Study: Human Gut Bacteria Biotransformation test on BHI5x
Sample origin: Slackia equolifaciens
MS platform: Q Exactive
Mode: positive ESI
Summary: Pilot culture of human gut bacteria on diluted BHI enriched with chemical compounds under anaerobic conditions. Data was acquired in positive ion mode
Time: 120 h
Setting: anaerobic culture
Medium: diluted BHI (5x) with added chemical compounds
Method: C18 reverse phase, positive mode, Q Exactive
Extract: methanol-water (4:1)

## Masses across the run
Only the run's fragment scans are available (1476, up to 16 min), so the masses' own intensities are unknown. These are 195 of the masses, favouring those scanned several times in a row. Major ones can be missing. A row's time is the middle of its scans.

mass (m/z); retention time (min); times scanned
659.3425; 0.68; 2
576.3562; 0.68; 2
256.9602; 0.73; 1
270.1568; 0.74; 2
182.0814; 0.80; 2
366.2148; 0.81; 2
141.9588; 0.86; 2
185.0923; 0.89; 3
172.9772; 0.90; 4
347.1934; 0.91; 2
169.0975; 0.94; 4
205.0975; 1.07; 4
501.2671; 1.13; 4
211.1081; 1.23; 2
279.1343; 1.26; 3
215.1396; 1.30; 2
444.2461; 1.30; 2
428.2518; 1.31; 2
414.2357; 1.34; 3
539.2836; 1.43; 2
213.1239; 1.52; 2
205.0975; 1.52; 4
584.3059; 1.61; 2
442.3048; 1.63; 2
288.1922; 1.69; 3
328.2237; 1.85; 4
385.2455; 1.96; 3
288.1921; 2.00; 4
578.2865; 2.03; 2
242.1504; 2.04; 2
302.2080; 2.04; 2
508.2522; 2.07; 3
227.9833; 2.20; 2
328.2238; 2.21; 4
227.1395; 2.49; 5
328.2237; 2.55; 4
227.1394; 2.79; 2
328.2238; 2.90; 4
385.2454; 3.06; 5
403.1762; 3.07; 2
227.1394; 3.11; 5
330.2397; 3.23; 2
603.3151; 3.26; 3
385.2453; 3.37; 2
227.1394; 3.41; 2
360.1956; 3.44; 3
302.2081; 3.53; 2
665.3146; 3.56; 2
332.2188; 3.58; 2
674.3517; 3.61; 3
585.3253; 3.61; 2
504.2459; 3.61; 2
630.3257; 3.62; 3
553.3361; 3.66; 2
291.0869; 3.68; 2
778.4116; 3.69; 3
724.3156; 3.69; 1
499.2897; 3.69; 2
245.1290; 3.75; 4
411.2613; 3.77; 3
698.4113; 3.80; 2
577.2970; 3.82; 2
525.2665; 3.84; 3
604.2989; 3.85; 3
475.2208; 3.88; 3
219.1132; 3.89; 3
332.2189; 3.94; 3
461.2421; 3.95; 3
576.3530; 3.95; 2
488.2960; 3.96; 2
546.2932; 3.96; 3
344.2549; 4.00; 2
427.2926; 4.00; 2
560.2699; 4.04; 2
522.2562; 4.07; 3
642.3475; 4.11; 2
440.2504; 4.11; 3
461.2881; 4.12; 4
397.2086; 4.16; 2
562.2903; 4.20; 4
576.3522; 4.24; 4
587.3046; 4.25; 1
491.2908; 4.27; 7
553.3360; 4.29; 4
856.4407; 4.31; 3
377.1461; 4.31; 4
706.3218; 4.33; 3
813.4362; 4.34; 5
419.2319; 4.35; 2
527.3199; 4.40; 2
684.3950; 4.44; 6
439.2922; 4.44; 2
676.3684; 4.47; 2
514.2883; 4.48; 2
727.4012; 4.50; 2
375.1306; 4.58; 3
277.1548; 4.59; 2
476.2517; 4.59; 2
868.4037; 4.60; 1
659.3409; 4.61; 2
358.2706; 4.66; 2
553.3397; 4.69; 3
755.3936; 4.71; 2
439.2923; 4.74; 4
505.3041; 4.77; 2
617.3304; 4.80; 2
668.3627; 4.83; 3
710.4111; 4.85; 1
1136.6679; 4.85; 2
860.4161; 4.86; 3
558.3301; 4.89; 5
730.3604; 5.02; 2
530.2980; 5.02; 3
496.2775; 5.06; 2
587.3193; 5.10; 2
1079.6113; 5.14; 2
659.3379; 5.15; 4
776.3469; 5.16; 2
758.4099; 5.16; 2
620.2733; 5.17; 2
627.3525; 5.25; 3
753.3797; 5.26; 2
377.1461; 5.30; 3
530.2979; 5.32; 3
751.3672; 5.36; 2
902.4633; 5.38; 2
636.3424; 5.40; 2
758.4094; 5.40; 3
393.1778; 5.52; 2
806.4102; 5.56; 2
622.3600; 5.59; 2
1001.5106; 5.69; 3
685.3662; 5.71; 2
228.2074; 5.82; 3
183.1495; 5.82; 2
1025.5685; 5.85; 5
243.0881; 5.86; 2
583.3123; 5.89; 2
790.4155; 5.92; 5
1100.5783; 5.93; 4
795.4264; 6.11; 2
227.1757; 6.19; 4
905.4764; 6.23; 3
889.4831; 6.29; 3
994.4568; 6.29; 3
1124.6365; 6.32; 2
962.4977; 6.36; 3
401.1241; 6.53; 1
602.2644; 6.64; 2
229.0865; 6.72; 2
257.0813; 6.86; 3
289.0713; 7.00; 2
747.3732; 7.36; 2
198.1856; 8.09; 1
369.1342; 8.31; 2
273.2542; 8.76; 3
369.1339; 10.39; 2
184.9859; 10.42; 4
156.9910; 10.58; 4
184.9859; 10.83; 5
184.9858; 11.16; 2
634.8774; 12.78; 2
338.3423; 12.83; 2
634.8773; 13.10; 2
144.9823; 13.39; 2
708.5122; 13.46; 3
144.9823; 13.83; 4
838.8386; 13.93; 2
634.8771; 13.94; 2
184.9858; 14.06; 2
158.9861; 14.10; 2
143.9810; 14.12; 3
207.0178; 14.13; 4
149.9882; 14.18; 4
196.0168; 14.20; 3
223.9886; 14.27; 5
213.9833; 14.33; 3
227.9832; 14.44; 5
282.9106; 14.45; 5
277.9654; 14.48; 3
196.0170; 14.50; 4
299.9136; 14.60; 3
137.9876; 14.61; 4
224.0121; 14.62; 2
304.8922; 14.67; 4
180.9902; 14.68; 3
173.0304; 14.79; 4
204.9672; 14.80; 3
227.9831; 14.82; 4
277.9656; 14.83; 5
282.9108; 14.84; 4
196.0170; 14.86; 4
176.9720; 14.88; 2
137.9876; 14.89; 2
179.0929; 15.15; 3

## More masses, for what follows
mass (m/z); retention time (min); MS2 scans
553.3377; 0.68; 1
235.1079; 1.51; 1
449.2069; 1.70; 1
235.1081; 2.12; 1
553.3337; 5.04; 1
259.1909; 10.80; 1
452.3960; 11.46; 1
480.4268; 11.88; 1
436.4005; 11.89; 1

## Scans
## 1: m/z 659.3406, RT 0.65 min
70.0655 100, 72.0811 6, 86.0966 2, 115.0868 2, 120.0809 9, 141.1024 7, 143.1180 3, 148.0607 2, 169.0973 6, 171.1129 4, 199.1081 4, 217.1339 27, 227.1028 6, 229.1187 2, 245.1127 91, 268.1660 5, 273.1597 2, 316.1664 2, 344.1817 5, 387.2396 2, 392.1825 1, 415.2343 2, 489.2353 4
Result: [M+H]+ of C32H46N6O9; a weak lead is CC(NC(=O)C(N)C(C)C)C(=O)N1CCCC1C(=O)NC(Cc1ccccc1)C(=O)N1CCCC1C(=O)NC(CCC(=O)O)C(=O)O or something close to it. Confidence 0.53.
Possible structures for C32H46N6O9 [M+H]+ (probability):
CC(NC(=O)C(N)C(C)C)C(=O)N1CCCC1C(=O)NC(Cc1ccccc1)C(=O)N1CCCC1C(=O)NC(CCC(=O)O)C(=O)O, p=0.43
other, p=0.57
Peaks:
344.1817: C15H26N3O6+
268.1660: C13H22N3O3+
245.1127: C10H17N2O5+
227.1028: C10H15N2O4+
217.1339: C13H17N2O+
199.1081: C9H15N2O3+
169.0973: C8H13N2O2+
141.1024: C7H13N2O+
120.0809: C8H10N+
72.0811: C4H10N+
70.0655: C4H8N+

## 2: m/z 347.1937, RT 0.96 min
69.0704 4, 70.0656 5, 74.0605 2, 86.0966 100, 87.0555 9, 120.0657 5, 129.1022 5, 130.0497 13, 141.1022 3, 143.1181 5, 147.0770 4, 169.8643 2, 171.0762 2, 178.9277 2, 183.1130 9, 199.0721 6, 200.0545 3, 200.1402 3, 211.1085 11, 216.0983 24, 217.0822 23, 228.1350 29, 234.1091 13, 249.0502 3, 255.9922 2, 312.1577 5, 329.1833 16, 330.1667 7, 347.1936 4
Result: [M+H]+ of C14H26N4O6; a weak lead is Ile-Asn-Thr, CCC(C)C(N)C(=O)NC(CC(N)=O)C(=O)NC(C(=O)O)C(C)O or something close to it. Confidence 0.52. Class: Polypeptides.
Possible structures for C14H26N4O6 [M+H]+ (probability):
Ile-Asn-Thr, CCC(C)C(N)C(=O)NC(CC(N)=O)C(=O)NC(C(=O)O)C(C)O, p=0.42
Leu-Asn-Thr, CC(C)CC(N)C(=O)NC(CC(N)=O)C(=O)NC(C(=O)O)C(C)O, p=0.07
other, p=0.51
Peaks:
347.1936: precursor
330.1667: C14H24N3O6+ (NH3 lost)
329.1833: C14H25N4O5+ (H2O lost)
234.1091: C8H16N3O5+
228.1350: C10H18N3O3+
217.0822: C8H13N2O5+
216.0983: C8H14N3O4+
211.1085: C10H15N2O3+
199.0721: C8H11N2O4+
183.1130: C9H15N2O2+
143.1181: C7H15N2O+
130.0497: C5H8NO3+
129.1022: C6H13N2O+
120.0657: C4H10NO3+
87.0555: C3H7N2O+
86.0966: C5H12N+
70.0656: C4H8N+
69.0704: C5H9+

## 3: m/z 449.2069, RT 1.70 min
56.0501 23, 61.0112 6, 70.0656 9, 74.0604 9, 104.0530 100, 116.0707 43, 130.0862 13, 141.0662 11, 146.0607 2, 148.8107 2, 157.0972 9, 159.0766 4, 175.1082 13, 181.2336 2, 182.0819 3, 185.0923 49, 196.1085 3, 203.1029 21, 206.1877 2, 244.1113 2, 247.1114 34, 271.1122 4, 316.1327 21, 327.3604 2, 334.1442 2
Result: [M+H]+ of C18H32N4O7S; a weak lead is CSCCC(NC(=O)C(NC(=O)C(N)C(C)O)C(C)O)C(=O)N1CCCC1C(=O)O or something close to it. Confidence 0.56. Class: Carboxylic acids and derivatives.
Peaks:
316.1327: C13H22N3O4S+
247.1114: C10H19N2O3S+
203.1029: C8H15N2O4+
185.0923: C8H13N2O3+
175.1082: C7H15N2O3+
157.0972: C7H13N2O2+
141.0662: C6H9N2O2+
130.0862: C6H12NO2+
116.0707: C5H10NO2+
104.0530: C4H10NS+
74.0604: C3H8NO+
70.0656: C4H8N+
61.0112: C2H5S+
56.0501: C3H6N+

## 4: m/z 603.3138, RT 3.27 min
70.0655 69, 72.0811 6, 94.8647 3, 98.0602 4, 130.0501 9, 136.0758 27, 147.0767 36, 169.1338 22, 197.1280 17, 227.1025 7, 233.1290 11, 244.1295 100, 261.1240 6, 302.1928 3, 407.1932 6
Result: [M+H]+ of C29H42N6O8; probably CC(C)C(N)C(=O)N1CCCC1C(=O)NC(Cc1ccc(O)cc1)C(=O)N1CCCC1C(=O)NC(CCC(N)=O)C(=O)O or a near isomer. Confidence 0.79. Class: Polypeptides.
Peaks:
407.1932: C19H27N4O6+
261.1240: C14H17N2O3+
244.1295: C10H18N3O4+
233.1290: C13H17N2O2+
227.1025: C10H15N2O4+
197.1280: C10H17N2O2+
169.1338: C9H17N2O+
147.0767: C5H11N2O3+
136.0758: C8H10NO+
130.0501: C5H8NO3+
72.0811: C4H10N+
70.0655: C4H8N+

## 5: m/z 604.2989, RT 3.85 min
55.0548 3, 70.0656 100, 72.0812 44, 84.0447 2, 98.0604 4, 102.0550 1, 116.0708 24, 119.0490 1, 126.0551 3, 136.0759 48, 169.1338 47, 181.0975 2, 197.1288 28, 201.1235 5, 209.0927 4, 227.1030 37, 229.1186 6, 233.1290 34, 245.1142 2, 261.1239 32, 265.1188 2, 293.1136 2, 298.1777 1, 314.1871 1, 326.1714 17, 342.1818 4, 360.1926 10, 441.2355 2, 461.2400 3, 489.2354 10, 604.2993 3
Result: [M+H]+ of C29H41N5O9; a weak lead is beta-casochemotide-1, CC(C)C(NC(=O)C1CCCN1C(=O)C(N)Cc1ccc(O)cc1)C(=O)NC(CCC(=O)O)C(=O)N1CCCC1C(=O)O or something close to it. Confidence 0.52.
Peaks:
604.2993: precursor
489.2354: C24H33N4O7+
360.1926: C19H26N3O4+
326.1714: C15H24N3O5+
261.1239: C14H17N2O3+
233.1290: C13H17N2O2+
229.1186: C10H17N2O4+
227.1030: C10H15N2O4+
201.1235: C9H17N2O3+
197.1288: C10H17N2O2+
169.1338: C9H17N2O+
136.0759: C8H10NO+
116.0708: C5H10NO2+
72.0812: C4H10N+
70.0656: C4H8N+

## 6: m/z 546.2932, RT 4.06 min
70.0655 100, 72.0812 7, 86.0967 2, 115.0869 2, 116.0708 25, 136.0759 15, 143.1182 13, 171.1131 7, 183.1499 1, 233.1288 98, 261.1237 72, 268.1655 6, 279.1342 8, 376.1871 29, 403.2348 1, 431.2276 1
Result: [M+H]+ of C27H39N5O7; a weak lead is CC(N)C(=O)NC(C(=O)N1CCCC1C(=O)NC(Cc1ccc(O)cc1)C(=O)N1CCCC1C(=O)O)C(C)C or something close to it. Confidence 0.58. Class: Polypeptides.
Peaks:
376.1871: C19H26N3O5+
279.1342: C14H19N2O4+
268.1655: C13H22N3O3+
261.1237: C14H17N2O3+
233.1288: C13H17N2O2+
171.1131: C8H15N2O2+
143.1182: C7H15N2O+
136.0759: C8H10NO+
116.0708: C5H10NO2+
72.0812: C4H10N+
70.0655: C4H8N+

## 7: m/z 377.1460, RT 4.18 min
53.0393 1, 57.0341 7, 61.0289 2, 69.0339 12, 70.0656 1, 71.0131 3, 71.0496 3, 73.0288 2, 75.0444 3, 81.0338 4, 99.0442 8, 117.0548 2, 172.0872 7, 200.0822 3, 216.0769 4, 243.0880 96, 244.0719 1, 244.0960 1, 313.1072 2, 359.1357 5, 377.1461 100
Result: Level 2: Riboflavin | C17H20N4O6 | [M+H]+ | Cc1cc2nc3c(O)nc(=O)nc-3n(CC(O)C(O)C(O)CO)c2cc1C. Belongs to Pteridines and derivatives.
Peaks:
377.1461: precursor
359.1357: C17H19N4O5+ (H2O lost)
244.0719: C12H10N3O3+
243.0880: C12H11N4O2+ from *n1c2nc(=O)nc(O)c-2nc2cc(C)c(C)cc21
216.0769: C11H10N3O2+
200.0822: C11H10N3O+
172.0872: C10H10N3+
117.0548: C5H9O3+
99.0442: C5H7O2+
81.0338: C5H5O+
75.0444: C3H7O2+
73.0288: C3H5O2+
71.0496: C4H7O+
71.0131: C3H3O2+
69.0339: C4H5O+
61.0289: C2H5O2+
57.0341: C3H5O+
53.0393: C4H5+

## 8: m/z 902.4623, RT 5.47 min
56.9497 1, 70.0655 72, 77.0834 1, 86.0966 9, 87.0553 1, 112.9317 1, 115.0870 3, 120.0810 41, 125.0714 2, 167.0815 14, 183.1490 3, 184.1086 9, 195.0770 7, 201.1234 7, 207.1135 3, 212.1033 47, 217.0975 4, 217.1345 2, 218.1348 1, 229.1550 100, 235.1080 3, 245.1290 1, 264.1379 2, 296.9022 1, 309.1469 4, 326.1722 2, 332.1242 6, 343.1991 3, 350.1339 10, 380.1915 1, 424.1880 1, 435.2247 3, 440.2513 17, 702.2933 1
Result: [M+H]+ of C42H63N9O13; a weak lead is CCC(C)C(NC(=O)C1CCCN1C(=O)C(CC(N)=O)NC(=O)C1CCCN1C(=O)C(NC(=O)C(CC(=O)O)NC(=O)C(CO)NC(=O)C(N)Cc1ccccc1)C(C)CC)C(=O)O or something close to it. Confidence 0.51. Class: Peptidomimetics.
Possible structures for C42H63N9O13 [M+H]+ (probability):
CCC(C)C(NC(=O)C1CCCN1C(=O)C(CC(N)=O)NC(=O)C1CCCN1C(=O)C(NC(=O)C(CC(=O)O)NC(=O)C(CO)NC(=O)C(N)Cc1ccccc1)C(C)CC)C(=O)O, p=0.28
CCC(C)C(NC(=O)C(CC(=O)O)NC(=O)C(CO)NC(=O)C(N)Cc1ccccc1)C(=O)N1CCCC1C(=O)NC(CC(N)=O)C(=O)N1CCCC1C(=O)NC(CC(C)C)C(=O)O (in silico), p=0.03
other, p=0.69
Peaks:
350.1339: C14H18N6O5+•
332.1242: C16H18N3O5+
229.1550: C11H21N2O3+
212.1033: C9H14N3O3+
201.1234: C9H17N2O3+
195.0770: C9H11N2O3+
184.1086: C8H14N3O2+
167.0815: C8H11N2O2+
120.0810: C8H10N+
86.0966: C5H12N+
70.0655: C4H8N+

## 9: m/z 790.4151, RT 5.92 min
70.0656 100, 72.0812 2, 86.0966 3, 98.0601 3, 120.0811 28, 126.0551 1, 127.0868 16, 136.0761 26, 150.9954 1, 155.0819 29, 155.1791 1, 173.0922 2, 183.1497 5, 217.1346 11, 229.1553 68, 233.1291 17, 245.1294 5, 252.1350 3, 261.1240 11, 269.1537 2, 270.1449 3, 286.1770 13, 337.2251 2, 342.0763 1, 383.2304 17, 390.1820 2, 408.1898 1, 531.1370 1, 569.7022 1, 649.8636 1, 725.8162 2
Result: [M+H]+ of C41H55N7O9; a weak lead is CCC(C)C(NC(=O)C1CCCN1C(=O)CNC(=O)C1CCCN1C(=O)C(Cc1ccccc1)NC(=O)C1CCCN1C(=O)C(N)Cc1ccc(O)cc1)C(=O)O or something close to it. Confidence 0.70.
Peaks:
383.2304: C18H31N4O5+
261.1240: C14H17N2O3+
245.1294: C14H17N2O2+
233.1291: C13H17N2O2+
229.1553: C11H21N2O3+
217.1346: C13H17N2O+
183.1497: C10H19N2O+
155.0819: C7H11N2O2+
136.0761: C8H10NO+
127.0868: C6H11N2O+
120.0811: C8H10N+
70.0656: C4H8N+

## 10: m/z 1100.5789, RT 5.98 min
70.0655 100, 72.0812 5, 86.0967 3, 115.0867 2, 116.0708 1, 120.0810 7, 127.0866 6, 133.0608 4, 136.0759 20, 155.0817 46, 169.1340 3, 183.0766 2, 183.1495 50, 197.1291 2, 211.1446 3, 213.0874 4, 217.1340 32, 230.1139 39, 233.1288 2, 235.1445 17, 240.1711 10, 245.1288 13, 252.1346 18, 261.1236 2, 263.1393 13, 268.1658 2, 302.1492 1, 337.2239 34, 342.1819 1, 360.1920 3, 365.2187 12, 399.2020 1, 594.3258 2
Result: [M+H]+ of C55H77N11O13; a weak lead is CCC(C)C(NC(=O)C1CCCN1C(=O)CNC(=O)C1CCCN1C(=O)C(Cc1ccccc1)NC(=O)C1CCCN1C(=O)C(Cc1ccc(O)cc1)NC(=O)C(N)C(C)C)C(=O)N1CCCC1C(=O)NC(CC(N)=O)C(=O)O or something close to it. Confidence 0.56.
Peaks:
365.2187: C18H29N4O4+
337.2239: C17H29N4O3+
263.1393: C14H19N2O3+
252.1346: C12H18N3O3+
245.1288: C14H17N2O2+
240.1711: C12H22N3O2+
235.1445: C13H19N2O2+
230.1139: C9H16N3O4+
217.1340: C13H17N2O+
213.0874: C9H13N2O4+
183.1495: C10H19N2O+
155.0817: C7H11N2O2+
136.0759: C8H10NO+
127.0866: C6H11N2O+
120.0810: C8H10N+
72.0812: C4H10N+
70.0655: C4H8N+

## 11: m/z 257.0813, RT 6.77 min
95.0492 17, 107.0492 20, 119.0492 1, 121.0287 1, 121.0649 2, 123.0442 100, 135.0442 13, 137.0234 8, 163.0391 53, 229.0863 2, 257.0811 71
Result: Level 2: Dihydrodaidzein | C15H12O4 | [M+H]+ | O=C1c2ccc(O)cc2OCC1c1ccc(O)cc1. Class: Phenylpropanoids and polyketides / Isoflavonoids.
Peaks:
257.0811: precursor
229.0863: C14H13O3+ (CO lost)
163.0391: C9H7O3+ from *C1COc2cc(O)ccc2C1=O
137.0234: C7H5O3+
135.0442: C8H7O2+
123.0442: C7H7O2+
121.0649: C8H9O+
121.0287: C7H5O2+
107.0492: C7H7O+
95.0492: C6H7O+ from *c1ccc(O)cc1

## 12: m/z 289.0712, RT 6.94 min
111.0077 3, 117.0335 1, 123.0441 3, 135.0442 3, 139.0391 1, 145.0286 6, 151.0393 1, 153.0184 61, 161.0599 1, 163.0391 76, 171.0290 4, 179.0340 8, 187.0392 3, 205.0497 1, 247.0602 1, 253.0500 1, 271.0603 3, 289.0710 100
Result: [M+H]+ of C15H12O6; probably Eriodictyol, O=C1CC(c2ccc(O)c(O)c2)Oc2cc(O)cc(O)c21 or a near isomer. Confidence 0.89. Class: Linear 1,3-diarylpropanoids.
Possible structures for C15H12O6 [M+H]+ (probability):
Eriodictyol, O=C1CC(c2ccc(O)c(O)c2)Oc2cc(O)cc(O)c21, p=0.47
2',3,4,4',6'-pentahydroxychalcone, O=C(C=Cc1ccc(O)c(O)c1)c1c(O)cc(O)cc1O, p=0.22
other, p=0.31
Peaks:
289.0710: precursor
271.0603: C15H11O5+ (H2O lost)
187.0392: C11H7O3+
179.0340: C9H7O4+
171.0290: C7H7O5+
163.0391: C9H7O3+
153.0184: C7H5O4+
145.0286: C9H5O2+
135.0442: C8H7O2+

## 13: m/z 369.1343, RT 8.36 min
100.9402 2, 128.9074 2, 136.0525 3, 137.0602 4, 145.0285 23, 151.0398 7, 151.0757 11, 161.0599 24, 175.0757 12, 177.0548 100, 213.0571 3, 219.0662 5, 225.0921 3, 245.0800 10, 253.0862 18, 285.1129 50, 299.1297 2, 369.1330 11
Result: Putatively curcumin (C21H20O6, [M+H]+): COc1cc(C=CC(=O)CC(=O)C=Cc2ccc(O)c(OC)c2)ccc1O The isomer COc1cc(C=CC(=O)C=C(O)C=Cc2ccc(O)c(OC)c2)ccc1O fits about as well.
Peaks:
369.1330: precursor
285.1129: C17H17O4+ (C4H4O2 lost)
253.0862: C16H13O3+
225.0921: C15H13O2+
219.0662: C12H11O4+
177.0548: C10H9O3+
175.0757: C11H11O2+
161.0599: C10H9O2+
151.0757: C9H11O2+
151.0398: C8H7O3+
145.0285: C9H5O2+
137.0602: C8H9O2+

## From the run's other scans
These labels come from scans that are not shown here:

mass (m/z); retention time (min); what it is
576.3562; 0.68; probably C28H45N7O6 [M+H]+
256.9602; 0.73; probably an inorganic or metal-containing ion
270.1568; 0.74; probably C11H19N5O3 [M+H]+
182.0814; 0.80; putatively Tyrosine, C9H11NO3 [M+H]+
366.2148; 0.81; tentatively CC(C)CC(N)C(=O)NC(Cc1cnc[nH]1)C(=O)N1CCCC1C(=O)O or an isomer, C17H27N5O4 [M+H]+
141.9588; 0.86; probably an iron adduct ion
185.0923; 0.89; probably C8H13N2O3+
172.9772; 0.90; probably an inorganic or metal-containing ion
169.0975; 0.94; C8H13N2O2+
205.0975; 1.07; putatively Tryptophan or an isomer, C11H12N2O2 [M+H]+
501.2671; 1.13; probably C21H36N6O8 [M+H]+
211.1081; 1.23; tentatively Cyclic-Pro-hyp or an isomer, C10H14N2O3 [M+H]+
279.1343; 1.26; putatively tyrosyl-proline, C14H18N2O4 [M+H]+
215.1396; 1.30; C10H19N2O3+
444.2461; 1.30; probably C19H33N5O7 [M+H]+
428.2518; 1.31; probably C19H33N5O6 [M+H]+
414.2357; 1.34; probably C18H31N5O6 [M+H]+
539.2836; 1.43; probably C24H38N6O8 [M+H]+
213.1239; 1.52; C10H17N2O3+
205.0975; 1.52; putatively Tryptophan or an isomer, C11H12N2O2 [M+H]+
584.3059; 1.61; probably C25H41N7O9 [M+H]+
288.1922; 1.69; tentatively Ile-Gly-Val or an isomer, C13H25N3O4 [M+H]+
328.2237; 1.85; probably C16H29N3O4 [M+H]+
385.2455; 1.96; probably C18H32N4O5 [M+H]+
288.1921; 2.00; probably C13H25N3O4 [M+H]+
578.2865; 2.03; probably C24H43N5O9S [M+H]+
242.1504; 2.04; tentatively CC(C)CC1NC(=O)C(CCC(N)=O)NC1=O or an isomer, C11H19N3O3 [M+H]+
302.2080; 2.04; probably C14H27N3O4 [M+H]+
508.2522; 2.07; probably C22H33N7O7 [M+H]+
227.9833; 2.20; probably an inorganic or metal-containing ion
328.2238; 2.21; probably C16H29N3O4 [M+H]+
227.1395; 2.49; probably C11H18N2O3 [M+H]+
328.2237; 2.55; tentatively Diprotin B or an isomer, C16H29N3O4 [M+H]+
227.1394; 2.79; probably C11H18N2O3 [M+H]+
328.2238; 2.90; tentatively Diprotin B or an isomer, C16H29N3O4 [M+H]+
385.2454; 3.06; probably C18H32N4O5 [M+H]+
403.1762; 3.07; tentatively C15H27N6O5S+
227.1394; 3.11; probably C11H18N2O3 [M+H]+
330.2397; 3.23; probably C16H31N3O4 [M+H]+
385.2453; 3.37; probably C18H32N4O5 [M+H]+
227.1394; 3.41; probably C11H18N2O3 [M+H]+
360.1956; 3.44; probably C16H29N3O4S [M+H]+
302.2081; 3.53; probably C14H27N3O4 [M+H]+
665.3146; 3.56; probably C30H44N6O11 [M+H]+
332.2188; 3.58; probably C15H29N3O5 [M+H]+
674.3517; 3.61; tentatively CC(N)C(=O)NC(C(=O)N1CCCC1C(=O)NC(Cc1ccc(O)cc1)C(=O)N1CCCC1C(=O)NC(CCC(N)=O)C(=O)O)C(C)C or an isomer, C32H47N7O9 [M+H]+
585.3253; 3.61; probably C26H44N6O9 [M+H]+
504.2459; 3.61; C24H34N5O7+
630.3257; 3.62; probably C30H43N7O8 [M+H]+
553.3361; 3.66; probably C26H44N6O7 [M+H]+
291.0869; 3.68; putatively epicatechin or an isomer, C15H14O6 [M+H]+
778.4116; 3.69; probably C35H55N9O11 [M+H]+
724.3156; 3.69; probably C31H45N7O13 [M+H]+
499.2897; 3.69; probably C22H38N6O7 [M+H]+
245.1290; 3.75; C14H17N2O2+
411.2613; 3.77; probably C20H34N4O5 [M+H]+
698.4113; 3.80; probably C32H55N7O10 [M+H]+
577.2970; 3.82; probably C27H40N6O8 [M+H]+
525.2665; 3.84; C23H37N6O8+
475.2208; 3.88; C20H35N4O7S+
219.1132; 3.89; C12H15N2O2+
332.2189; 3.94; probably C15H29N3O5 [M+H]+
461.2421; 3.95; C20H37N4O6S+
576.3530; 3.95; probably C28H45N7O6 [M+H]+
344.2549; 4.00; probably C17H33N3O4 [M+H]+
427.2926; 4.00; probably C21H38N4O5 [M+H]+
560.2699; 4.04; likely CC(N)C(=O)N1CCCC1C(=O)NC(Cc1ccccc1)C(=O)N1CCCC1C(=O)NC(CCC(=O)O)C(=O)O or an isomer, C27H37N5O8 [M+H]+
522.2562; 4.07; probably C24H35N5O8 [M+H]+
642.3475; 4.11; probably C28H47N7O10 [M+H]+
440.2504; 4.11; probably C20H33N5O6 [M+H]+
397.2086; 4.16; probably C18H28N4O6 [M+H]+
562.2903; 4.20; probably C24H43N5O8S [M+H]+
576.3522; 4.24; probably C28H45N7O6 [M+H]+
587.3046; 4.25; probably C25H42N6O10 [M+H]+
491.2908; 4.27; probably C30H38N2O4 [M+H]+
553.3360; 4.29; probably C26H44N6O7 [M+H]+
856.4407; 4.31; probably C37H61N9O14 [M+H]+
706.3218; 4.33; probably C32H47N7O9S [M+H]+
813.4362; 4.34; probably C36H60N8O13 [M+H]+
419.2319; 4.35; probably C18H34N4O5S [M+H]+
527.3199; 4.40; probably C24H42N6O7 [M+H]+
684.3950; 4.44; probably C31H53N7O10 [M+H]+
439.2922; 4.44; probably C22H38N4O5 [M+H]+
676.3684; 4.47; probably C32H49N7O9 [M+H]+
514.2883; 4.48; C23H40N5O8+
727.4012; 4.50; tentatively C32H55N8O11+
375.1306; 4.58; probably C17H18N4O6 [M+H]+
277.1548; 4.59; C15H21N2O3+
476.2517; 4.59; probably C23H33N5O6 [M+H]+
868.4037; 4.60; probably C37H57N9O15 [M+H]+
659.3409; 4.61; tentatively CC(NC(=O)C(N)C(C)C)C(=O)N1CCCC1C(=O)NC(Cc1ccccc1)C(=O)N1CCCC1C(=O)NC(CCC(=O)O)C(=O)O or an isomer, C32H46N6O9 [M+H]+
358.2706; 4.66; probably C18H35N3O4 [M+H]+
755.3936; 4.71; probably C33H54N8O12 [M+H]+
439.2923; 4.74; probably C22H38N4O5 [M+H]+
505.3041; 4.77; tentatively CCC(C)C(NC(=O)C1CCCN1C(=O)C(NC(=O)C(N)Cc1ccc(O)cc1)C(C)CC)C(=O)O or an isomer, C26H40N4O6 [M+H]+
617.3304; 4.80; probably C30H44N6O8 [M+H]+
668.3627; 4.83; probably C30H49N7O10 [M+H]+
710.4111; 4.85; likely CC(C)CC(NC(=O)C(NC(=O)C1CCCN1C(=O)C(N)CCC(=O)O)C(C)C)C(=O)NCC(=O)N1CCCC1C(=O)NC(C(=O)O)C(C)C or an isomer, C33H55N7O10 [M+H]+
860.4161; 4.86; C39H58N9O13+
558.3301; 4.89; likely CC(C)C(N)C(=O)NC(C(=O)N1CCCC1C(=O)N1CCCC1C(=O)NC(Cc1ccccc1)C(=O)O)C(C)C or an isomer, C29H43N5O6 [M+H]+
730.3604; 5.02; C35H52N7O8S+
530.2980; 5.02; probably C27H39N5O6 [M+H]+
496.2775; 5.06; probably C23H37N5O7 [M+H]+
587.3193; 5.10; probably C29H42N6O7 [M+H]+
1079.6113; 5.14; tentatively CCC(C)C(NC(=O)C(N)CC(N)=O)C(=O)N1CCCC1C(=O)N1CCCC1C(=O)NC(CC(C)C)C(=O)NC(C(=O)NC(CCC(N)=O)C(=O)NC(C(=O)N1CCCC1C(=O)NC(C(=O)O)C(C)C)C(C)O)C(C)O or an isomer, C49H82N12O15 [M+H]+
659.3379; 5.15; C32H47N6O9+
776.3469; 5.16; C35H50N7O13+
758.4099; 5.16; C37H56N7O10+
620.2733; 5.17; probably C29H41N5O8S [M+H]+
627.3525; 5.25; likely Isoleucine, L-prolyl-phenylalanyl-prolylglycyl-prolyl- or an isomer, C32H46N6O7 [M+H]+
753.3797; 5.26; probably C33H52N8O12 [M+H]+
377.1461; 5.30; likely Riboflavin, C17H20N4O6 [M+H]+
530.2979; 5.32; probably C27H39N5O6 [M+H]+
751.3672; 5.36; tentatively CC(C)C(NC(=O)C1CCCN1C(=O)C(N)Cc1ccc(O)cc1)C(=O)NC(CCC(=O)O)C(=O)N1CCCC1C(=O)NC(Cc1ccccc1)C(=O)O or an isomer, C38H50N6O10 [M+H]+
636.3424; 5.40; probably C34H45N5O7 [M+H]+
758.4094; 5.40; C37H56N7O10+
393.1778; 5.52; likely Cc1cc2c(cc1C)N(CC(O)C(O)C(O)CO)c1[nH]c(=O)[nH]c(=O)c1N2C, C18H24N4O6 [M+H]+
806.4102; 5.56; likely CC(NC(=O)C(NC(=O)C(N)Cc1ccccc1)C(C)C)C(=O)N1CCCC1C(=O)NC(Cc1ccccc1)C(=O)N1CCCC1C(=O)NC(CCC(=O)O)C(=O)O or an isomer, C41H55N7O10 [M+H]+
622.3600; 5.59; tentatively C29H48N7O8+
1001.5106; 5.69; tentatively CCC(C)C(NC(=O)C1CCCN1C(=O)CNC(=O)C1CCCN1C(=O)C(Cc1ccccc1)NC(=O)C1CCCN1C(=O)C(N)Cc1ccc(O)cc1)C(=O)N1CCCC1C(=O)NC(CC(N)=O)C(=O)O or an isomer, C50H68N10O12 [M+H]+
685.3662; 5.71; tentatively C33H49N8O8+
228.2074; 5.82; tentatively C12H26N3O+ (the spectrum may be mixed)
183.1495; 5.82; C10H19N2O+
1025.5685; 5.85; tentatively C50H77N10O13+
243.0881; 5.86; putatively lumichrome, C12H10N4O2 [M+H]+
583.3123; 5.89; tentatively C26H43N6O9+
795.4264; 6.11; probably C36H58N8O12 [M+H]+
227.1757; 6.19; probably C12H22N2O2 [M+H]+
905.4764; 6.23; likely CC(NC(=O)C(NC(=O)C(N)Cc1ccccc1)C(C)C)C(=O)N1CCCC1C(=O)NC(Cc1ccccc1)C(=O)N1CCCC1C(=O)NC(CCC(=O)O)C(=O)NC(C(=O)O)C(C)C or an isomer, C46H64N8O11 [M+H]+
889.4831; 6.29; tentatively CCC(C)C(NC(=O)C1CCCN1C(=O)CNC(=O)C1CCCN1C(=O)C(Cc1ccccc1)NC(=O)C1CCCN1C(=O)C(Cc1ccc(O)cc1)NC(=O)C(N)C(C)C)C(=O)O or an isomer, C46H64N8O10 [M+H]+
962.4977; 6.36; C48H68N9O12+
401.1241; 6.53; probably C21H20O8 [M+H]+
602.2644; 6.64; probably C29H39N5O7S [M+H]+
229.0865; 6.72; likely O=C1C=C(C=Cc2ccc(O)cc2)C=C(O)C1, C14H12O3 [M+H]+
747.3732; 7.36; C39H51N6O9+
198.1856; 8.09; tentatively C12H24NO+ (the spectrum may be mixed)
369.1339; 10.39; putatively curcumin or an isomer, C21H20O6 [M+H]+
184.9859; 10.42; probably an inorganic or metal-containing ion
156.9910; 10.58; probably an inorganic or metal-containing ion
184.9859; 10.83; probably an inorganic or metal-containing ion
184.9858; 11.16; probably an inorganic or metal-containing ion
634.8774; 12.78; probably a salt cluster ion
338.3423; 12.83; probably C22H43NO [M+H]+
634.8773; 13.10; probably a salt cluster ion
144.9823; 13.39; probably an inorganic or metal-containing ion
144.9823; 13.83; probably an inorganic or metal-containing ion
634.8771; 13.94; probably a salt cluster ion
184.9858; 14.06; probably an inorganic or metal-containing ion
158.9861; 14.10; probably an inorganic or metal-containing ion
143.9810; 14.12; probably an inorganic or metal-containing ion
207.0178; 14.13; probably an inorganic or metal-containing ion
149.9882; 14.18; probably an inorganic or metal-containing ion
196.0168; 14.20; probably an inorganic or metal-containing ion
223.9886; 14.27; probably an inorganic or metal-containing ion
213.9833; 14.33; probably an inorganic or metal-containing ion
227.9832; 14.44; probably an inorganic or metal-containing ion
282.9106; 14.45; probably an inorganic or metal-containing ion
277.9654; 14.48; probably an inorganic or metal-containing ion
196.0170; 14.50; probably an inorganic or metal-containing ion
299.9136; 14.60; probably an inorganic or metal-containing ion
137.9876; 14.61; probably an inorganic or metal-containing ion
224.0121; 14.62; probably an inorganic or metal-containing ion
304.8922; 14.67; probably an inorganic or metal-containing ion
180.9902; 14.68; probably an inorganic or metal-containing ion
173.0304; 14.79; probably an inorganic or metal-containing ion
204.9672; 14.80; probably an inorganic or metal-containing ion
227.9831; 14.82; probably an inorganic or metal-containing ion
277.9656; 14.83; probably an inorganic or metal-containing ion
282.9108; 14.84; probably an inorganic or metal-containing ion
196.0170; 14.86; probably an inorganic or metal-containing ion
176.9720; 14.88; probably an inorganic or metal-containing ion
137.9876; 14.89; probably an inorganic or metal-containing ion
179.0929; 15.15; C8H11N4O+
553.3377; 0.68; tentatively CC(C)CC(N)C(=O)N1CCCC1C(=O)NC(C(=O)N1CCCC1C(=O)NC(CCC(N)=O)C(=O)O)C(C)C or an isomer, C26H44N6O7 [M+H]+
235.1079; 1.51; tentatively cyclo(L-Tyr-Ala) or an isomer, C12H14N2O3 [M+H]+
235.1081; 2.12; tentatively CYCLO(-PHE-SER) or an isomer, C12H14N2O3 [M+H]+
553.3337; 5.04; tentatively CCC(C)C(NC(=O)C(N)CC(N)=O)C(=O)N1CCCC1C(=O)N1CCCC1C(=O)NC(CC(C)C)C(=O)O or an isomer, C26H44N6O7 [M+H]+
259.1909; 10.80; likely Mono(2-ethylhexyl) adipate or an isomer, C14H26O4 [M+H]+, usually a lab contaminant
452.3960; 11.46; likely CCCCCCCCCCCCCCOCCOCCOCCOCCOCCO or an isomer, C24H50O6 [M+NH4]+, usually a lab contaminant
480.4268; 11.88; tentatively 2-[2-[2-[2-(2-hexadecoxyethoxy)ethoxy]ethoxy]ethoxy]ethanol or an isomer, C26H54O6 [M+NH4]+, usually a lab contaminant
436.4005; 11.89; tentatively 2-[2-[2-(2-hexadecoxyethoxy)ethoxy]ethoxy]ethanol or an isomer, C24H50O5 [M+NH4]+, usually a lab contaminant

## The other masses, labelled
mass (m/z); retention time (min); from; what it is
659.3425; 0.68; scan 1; tentatively CC(NC(=O)C(N)C(C)C)C(=O)N1CCCC1C(=O)NC(Cc1ccccc1)C(=O)N1CCCC1C(=O)NC(CCC(=O)O)C(=O)O or an isomer, C32H46N6O9 [M+H]+
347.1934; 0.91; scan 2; tentatively Ile-Asn-Thr or an isomer, C14H26N4O6 [M+H]+
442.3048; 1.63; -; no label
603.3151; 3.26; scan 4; likely CC(C)C(N)C(=O)N1CCCC1C(=O)NC(Cc1ccc(O)cc1)C(=O)N1CCCC1C(=O)NC(CCC(N)=O)C(=O)O or an isomer, C29H42N6O8 [M+H]+
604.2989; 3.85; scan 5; tentatively beta-casochemotide-1 or an isomer, C29H41N5O9 [M+H]+
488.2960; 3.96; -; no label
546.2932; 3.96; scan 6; tentatively CC(N)C(=O)NC(C(=O)N1CCCC1C(=O)NC(Cc1ccc(O)cc1)C(=O)N1CCCC1C(=O)O)C(C)C or an isomer, C27H39N5O7 [M+H]+
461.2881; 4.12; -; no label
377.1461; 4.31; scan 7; putatively Riboflavin, C17H20N4O6 [M+H]+
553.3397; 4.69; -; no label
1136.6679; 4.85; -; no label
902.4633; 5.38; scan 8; tentatively CCC(C)C(NC(=O)C1CCCN1C(=O)C(CC(N)=O)NC(=O)C1CCCN1C(=O)C(NC(=O)C(CC(=O)O)NC(=O)C(CO)NC(=O)C(N)Cc1ccccc1)C(C)CC)C(=O)O or an isomer, C42H63N9O13 [M+H]+
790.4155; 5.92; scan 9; tentatively CCC(C)C(NC(=O)C1CCCN1C(=O)CNC(=O)C1CCCN1C(=O)C(Cc1ccccc1)NC(=O)C1CCCN1C(=O)C(N)Cc1ccc(O)cc1)C(=O)O or an isomer, C41H55N7O9 [M+H]+
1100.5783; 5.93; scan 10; tentatively CCC(C)C(NC(=O)C1CCCN1C(=O)CNC(=O)C1CCCN1C(=O)C(Cc1ccccc1)NC(=O)C1CCCN1C(=O)C(Cc1ccc(O)cc1)NC(=O)C(N)C(C)C)C(=O)N1CCCC1C(=O)NC(CC(N)=O)C(=O)O or an isomer, C55H77N11O13 [M+H]+
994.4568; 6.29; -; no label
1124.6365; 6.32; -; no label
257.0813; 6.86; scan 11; putatively Dihydrodaidzein, C15H12O4 [M+H]+
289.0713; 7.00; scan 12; likely Eriodictyol or an isomer, C15H12O6 [M+H]+
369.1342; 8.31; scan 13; putatively curcumin or an isomer, C21H20O6 [M+H]+
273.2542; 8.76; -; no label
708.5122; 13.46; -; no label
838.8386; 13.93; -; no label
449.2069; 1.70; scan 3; tentatively CSCCC(NC(=O)C(NC(=O)C(N)C(C)O)C(C)O)C(=O)N1CCCC1C(=O)O or an isomer, C18H32N4O7S [M+H]+

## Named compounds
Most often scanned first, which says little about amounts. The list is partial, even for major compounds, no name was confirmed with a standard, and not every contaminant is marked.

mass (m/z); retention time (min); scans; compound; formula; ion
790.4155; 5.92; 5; tentatively CCC(C)C(NC(=O)C1CCCN1C(=O)CNC(=O)C1CCCN1C(=O)C(Cc1ccccc1)NC(=O)C1CCCN1C(=O)C(N)Cc1ccc(O)cc1)C(=O)O or an isomer; C41H55N7O9; [M+H]+
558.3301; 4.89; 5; likely CC(C)C(N)C(=O)NC(C(=O)N1CCCC1C(=O)N1CCCC1C(=O)NC(Cc1ccccc1)C(=O)O)C(C)C or an isomer; C29H43N5O6; [M+H]+
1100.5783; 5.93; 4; tentatively CCC(C)C(NC(=O)C1CCCN1C(=O)CNC(=O)C1CCCN1C(=O)C(Cc1ccccc1)NC(=O)C1CCCN1C(=O)C(Cc1ccc(O)cc1)NC(=O)C(N)C(C)C)C(=O)N1CCCC1C(=O)NC(CC(N)=O)C(=O)O or an isomer; C55H77N11O13; [M+H]+
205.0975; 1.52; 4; putatively Tryptophan or an isomer; C11H12N2O2; [M+H]+
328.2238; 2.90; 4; tentatively Diprotin B or an isomer; C16H29N3O4; [M+H]+
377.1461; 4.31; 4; putatively Riboflavin; C17H20N4O6; [M+H]+
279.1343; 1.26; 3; putatively tyrosyl-proline; C14H18N2O4; [M+H]+
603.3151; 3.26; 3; likely CC(C)C(N)C(=O)N1CCCC1C(=O)NC(Cc1ccc(O)cc1)C(=O)N1CCCC1C(=O)NC(CCC(N)=O)C(=O)O or an isomer; C29H42N6O8; [M+H]+
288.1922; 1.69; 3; tentatively Ile-Gly-Val or an isomer; C13H25N3O4; [M+H]+
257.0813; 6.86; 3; putatively Dihydrodaidzein; C15H12O4; [M+H]+
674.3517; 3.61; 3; tentatively CC(N)C(=O)NC(C(=O)N1CCCC1C(=O)NC(Cc1ccc(O)cc1)C(=O)N1CCCC1C(=O)NC(CCC(N)=O)C(=O)O)C(C)C or an isomer; C32H47N7O9; [M+H]+
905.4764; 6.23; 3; likely CC(NC(=O)C(NC(=O)C(N)Cc1ccccc1)C(C)C)C(=O)N1CCCC1C(=O)NC(Cc1ccccc1)C(=O)N1CCCC1C(=O)NC(CCC(=O)O)C(=O)NC(C(=O)O)C(C)C or an isomer; C46H64N8O11; [M+H]+
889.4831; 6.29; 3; tentatively CCC(C)C(NC(=O)C1CCCN1C(=O)CNC(=O)C1CCCN1C(=O)C(Cc1ccccc1)NC(=O)C1CCCN1C(=O)C(Cc1ccc(O)cc1)NC(=O)C(N)C(C)C)C(=O)O or an isomer; C46H64N8O10; [M+H]+
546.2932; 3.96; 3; tentatively CC(N)C(=O)NC(C(=O)N1CCCC1C(=O)NC(Cc1ccc(O)cc1)C(=O)N1CCCC1C(=O)O)C(C)C or an isomer; C27H39N5O7; [M+H]+
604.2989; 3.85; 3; tentatively beta-casochemotide-1 or an isomer; C29H41N5O9; [M+H]+
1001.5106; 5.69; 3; tentatively CCC(C)C(NC(=O)C1CCCN1C(=O)CNC(=O)C1CCCN1C(=O)C(Cc1ccccc1)NC(=O)C1CCCN1C(=O)C(N)Cc1ccc(O)cc1)C(=O)N1CCCC1C(=O)NC(CC(N)=O)C(=O)O or an isomer; C50H68N10O12; [M+H]+
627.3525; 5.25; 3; likely Isoleucine, L-prolyl-phenylalanyl-prolylglycyl-prolyl- or an isomer; C32H46N6O7; [M+H]+
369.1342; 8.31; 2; putatively curcumin or an isomer; C21H20O6; [M+H]+
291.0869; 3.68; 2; putatively epicatechin or an isomer; C15H14O6; [M+H]+
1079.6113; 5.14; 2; tentatively CCC(C)C(NC(=O)C(N)CC(N)=O)C(=O)N1CCCC1C(=O)N1CCCC1C(=O)NC(CC(C)C)C(=O)NC(C(=O)NC(CCC(N)=O)C(=O)NC(C(=O)N1CCCC1C(=O)NC(C(=O)O)C(C)C)C(C)O)C(C)O or an isomer; C49H82N12O15; [M+H]+
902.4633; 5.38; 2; tentatively CCC(C)C(NC(=O)C1CCCN1C(=O)C(CC(N)=O)NC(=O)C1CCCN1C(=O)C(NC(=O)C(CC(=O)O)NC(=O)C(CO)NC(=O)C(N)Cc1ccccc1)C(C)CC)C(=O)O or an isomer; C42H63N9O13; [M+H]+
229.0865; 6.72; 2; likely O=C1C=C(C=Cc2ccc(O)cc2)C=C(O)C1; C14H12O3; [M+H]+
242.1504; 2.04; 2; tentatively CC(C)CC1NC(=O)C(CCC(N)=O)NC1=O or an isomer; C11H19N3O3; [M+H]+
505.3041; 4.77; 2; tentatively CCC(C)C(NC(=O)C1CCCN1C(=O)C(NC(=O)C(N)Cc1ccc(O)cc1)C(C)CC)C(=O)O or an isomer; C26H40N4O6; [M+H]+
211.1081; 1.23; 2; tentatively Cyclic-Pro-hyp or an isomer; C10H14N2O3; [M+H]+
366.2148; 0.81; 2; tentatively CC(C)CC(N)C(=O)NC(Cc1cnc[nH]1)C(=O)N1CCCC1C(=O)O or an isomer; C17H27N5O4; [M+H]+
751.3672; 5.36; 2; tentatively CC(C)C(NC(=O)C1CCCN1C(=O)C(N)Cc1ccc(O)cc1)C(=O)NC(CCC(=O)O)C(=O)N1CCCC1C(=O)NC(Cc1ccccc1)C(=O)O or an isomer; C38H50N6O10; [M+H]+
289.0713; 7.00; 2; likely Eriodictyol or an isomer; C15H12O6; [M+H]+
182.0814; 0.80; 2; putatively Tyrosine; C9H11NO3; [M+H]+
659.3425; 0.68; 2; tentatively CC(NC(=O)C(N)C(C)C)C(=O)N1CCCC1C(=O)NC(Cc1ccccc1)C(=O)N1CCCC1C(=O)NC(CCC(=O)O)C(=O)O or an isomer; C32H46N6O9; [M+H]+
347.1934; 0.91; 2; tentatively Ile-Asn-Thr or an isomer; C14H26N4O6; [M+H]+
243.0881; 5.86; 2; putatively lumichrome; C12H10N4O2; [M+H]+
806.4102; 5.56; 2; likely CC(NC(=O)C(NC(=O)C(N)Cc1ccccc1)C(C)C)C(=O)N1CCCC1C(=O)NC(Cc1ccccc1)C(=O)N1CCCC1C(=O)NC(CCC(=O)O)C(=O)O or an isomer; C41H55N7O10; [M+H]+
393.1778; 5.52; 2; likely Cc1cc2c(cc1C)N(CC(O)C(O)C(O)CO)c1[nH]c(=O)[nH]c(=O)c1N2C; C18H24N4O6; [M+H]+
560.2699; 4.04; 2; likely CC(N)C(=O)N1CCCC1C(=O)NC(Cc1ccccc1)C(=O)N1CCCC1C(=O)NC(CCC(=O)O)C(=O)O or an isomer; C27H37N5O8; [M+H]+
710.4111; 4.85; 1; likely CC(C)CC(NC(=O)C(NC(=O)C1CCCN1C(=O)C(N)CCC(=O)O)C(C)C)C(=O)NCC(=O)N1CCCC1C(=O)NC(C(=O)O)C(C)C or an isomer; C33H55N7O10; [M+H]+
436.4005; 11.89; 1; tentatively 2-[2-[2-(2-hexadecoxyethoxy)ethoxy]ethoxy]ethanol or an isomer, usually a lab contaminant; C24H50O5; [M+NH4]+
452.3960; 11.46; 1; likely CCCCCCCCCCCCCCOCCOCCOCCOCCOCCO or an isomer, usually a lab contaminant; C24H50O6; [M+NH4]+
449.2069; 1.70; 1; tentatively CSCCC(NC(=O)C(NC(=O)C(N)C(C)O)C(C)O)C(=O)N1CCCC1C(=O)O or an isomer; C18H32N4O7S; [M+H]+
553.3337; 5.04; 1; tentatively CCC(C)C(NC(=O)C(N)CC(N)=O)C(=O)N1CCCC1C(=O)N1CCCC1C(=O)NC(CC(C)C)C(=O)O or an isomer; C26H44N6O7; [M+H]+
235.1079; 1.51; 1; tentatively cyclo(L-Tyr-Ala) or an isomer; C12H14N2O3; [M+H]+
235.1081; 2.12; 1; tentatively CYCLO(-PHE-SER) or an isomer; C12H14N2O3; [M+H]+
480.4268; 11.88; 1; tentatively 2-[2-[2-[2-(2-hexadecoxyethoxy)ethoxy]ethoxy]ethoxy]ethanol or an isomer, usually a lab contaminant; C26H54O6; [M+NH4]+
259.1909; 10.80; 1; likely Mono(2-ethylhexyl) adipate or an isomer, usually a lab contaminant; C14H26O4; [M+H]+
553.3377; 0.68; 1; tentatively CC(C)CC(N)C(=O)N1CCCC1C(=O)NC(C(=O)N1CCCC1C(=O)NC(CCC(N)=O)C(=O)O)C(C)C or an isomer; C26H44N6O7; [M+H]+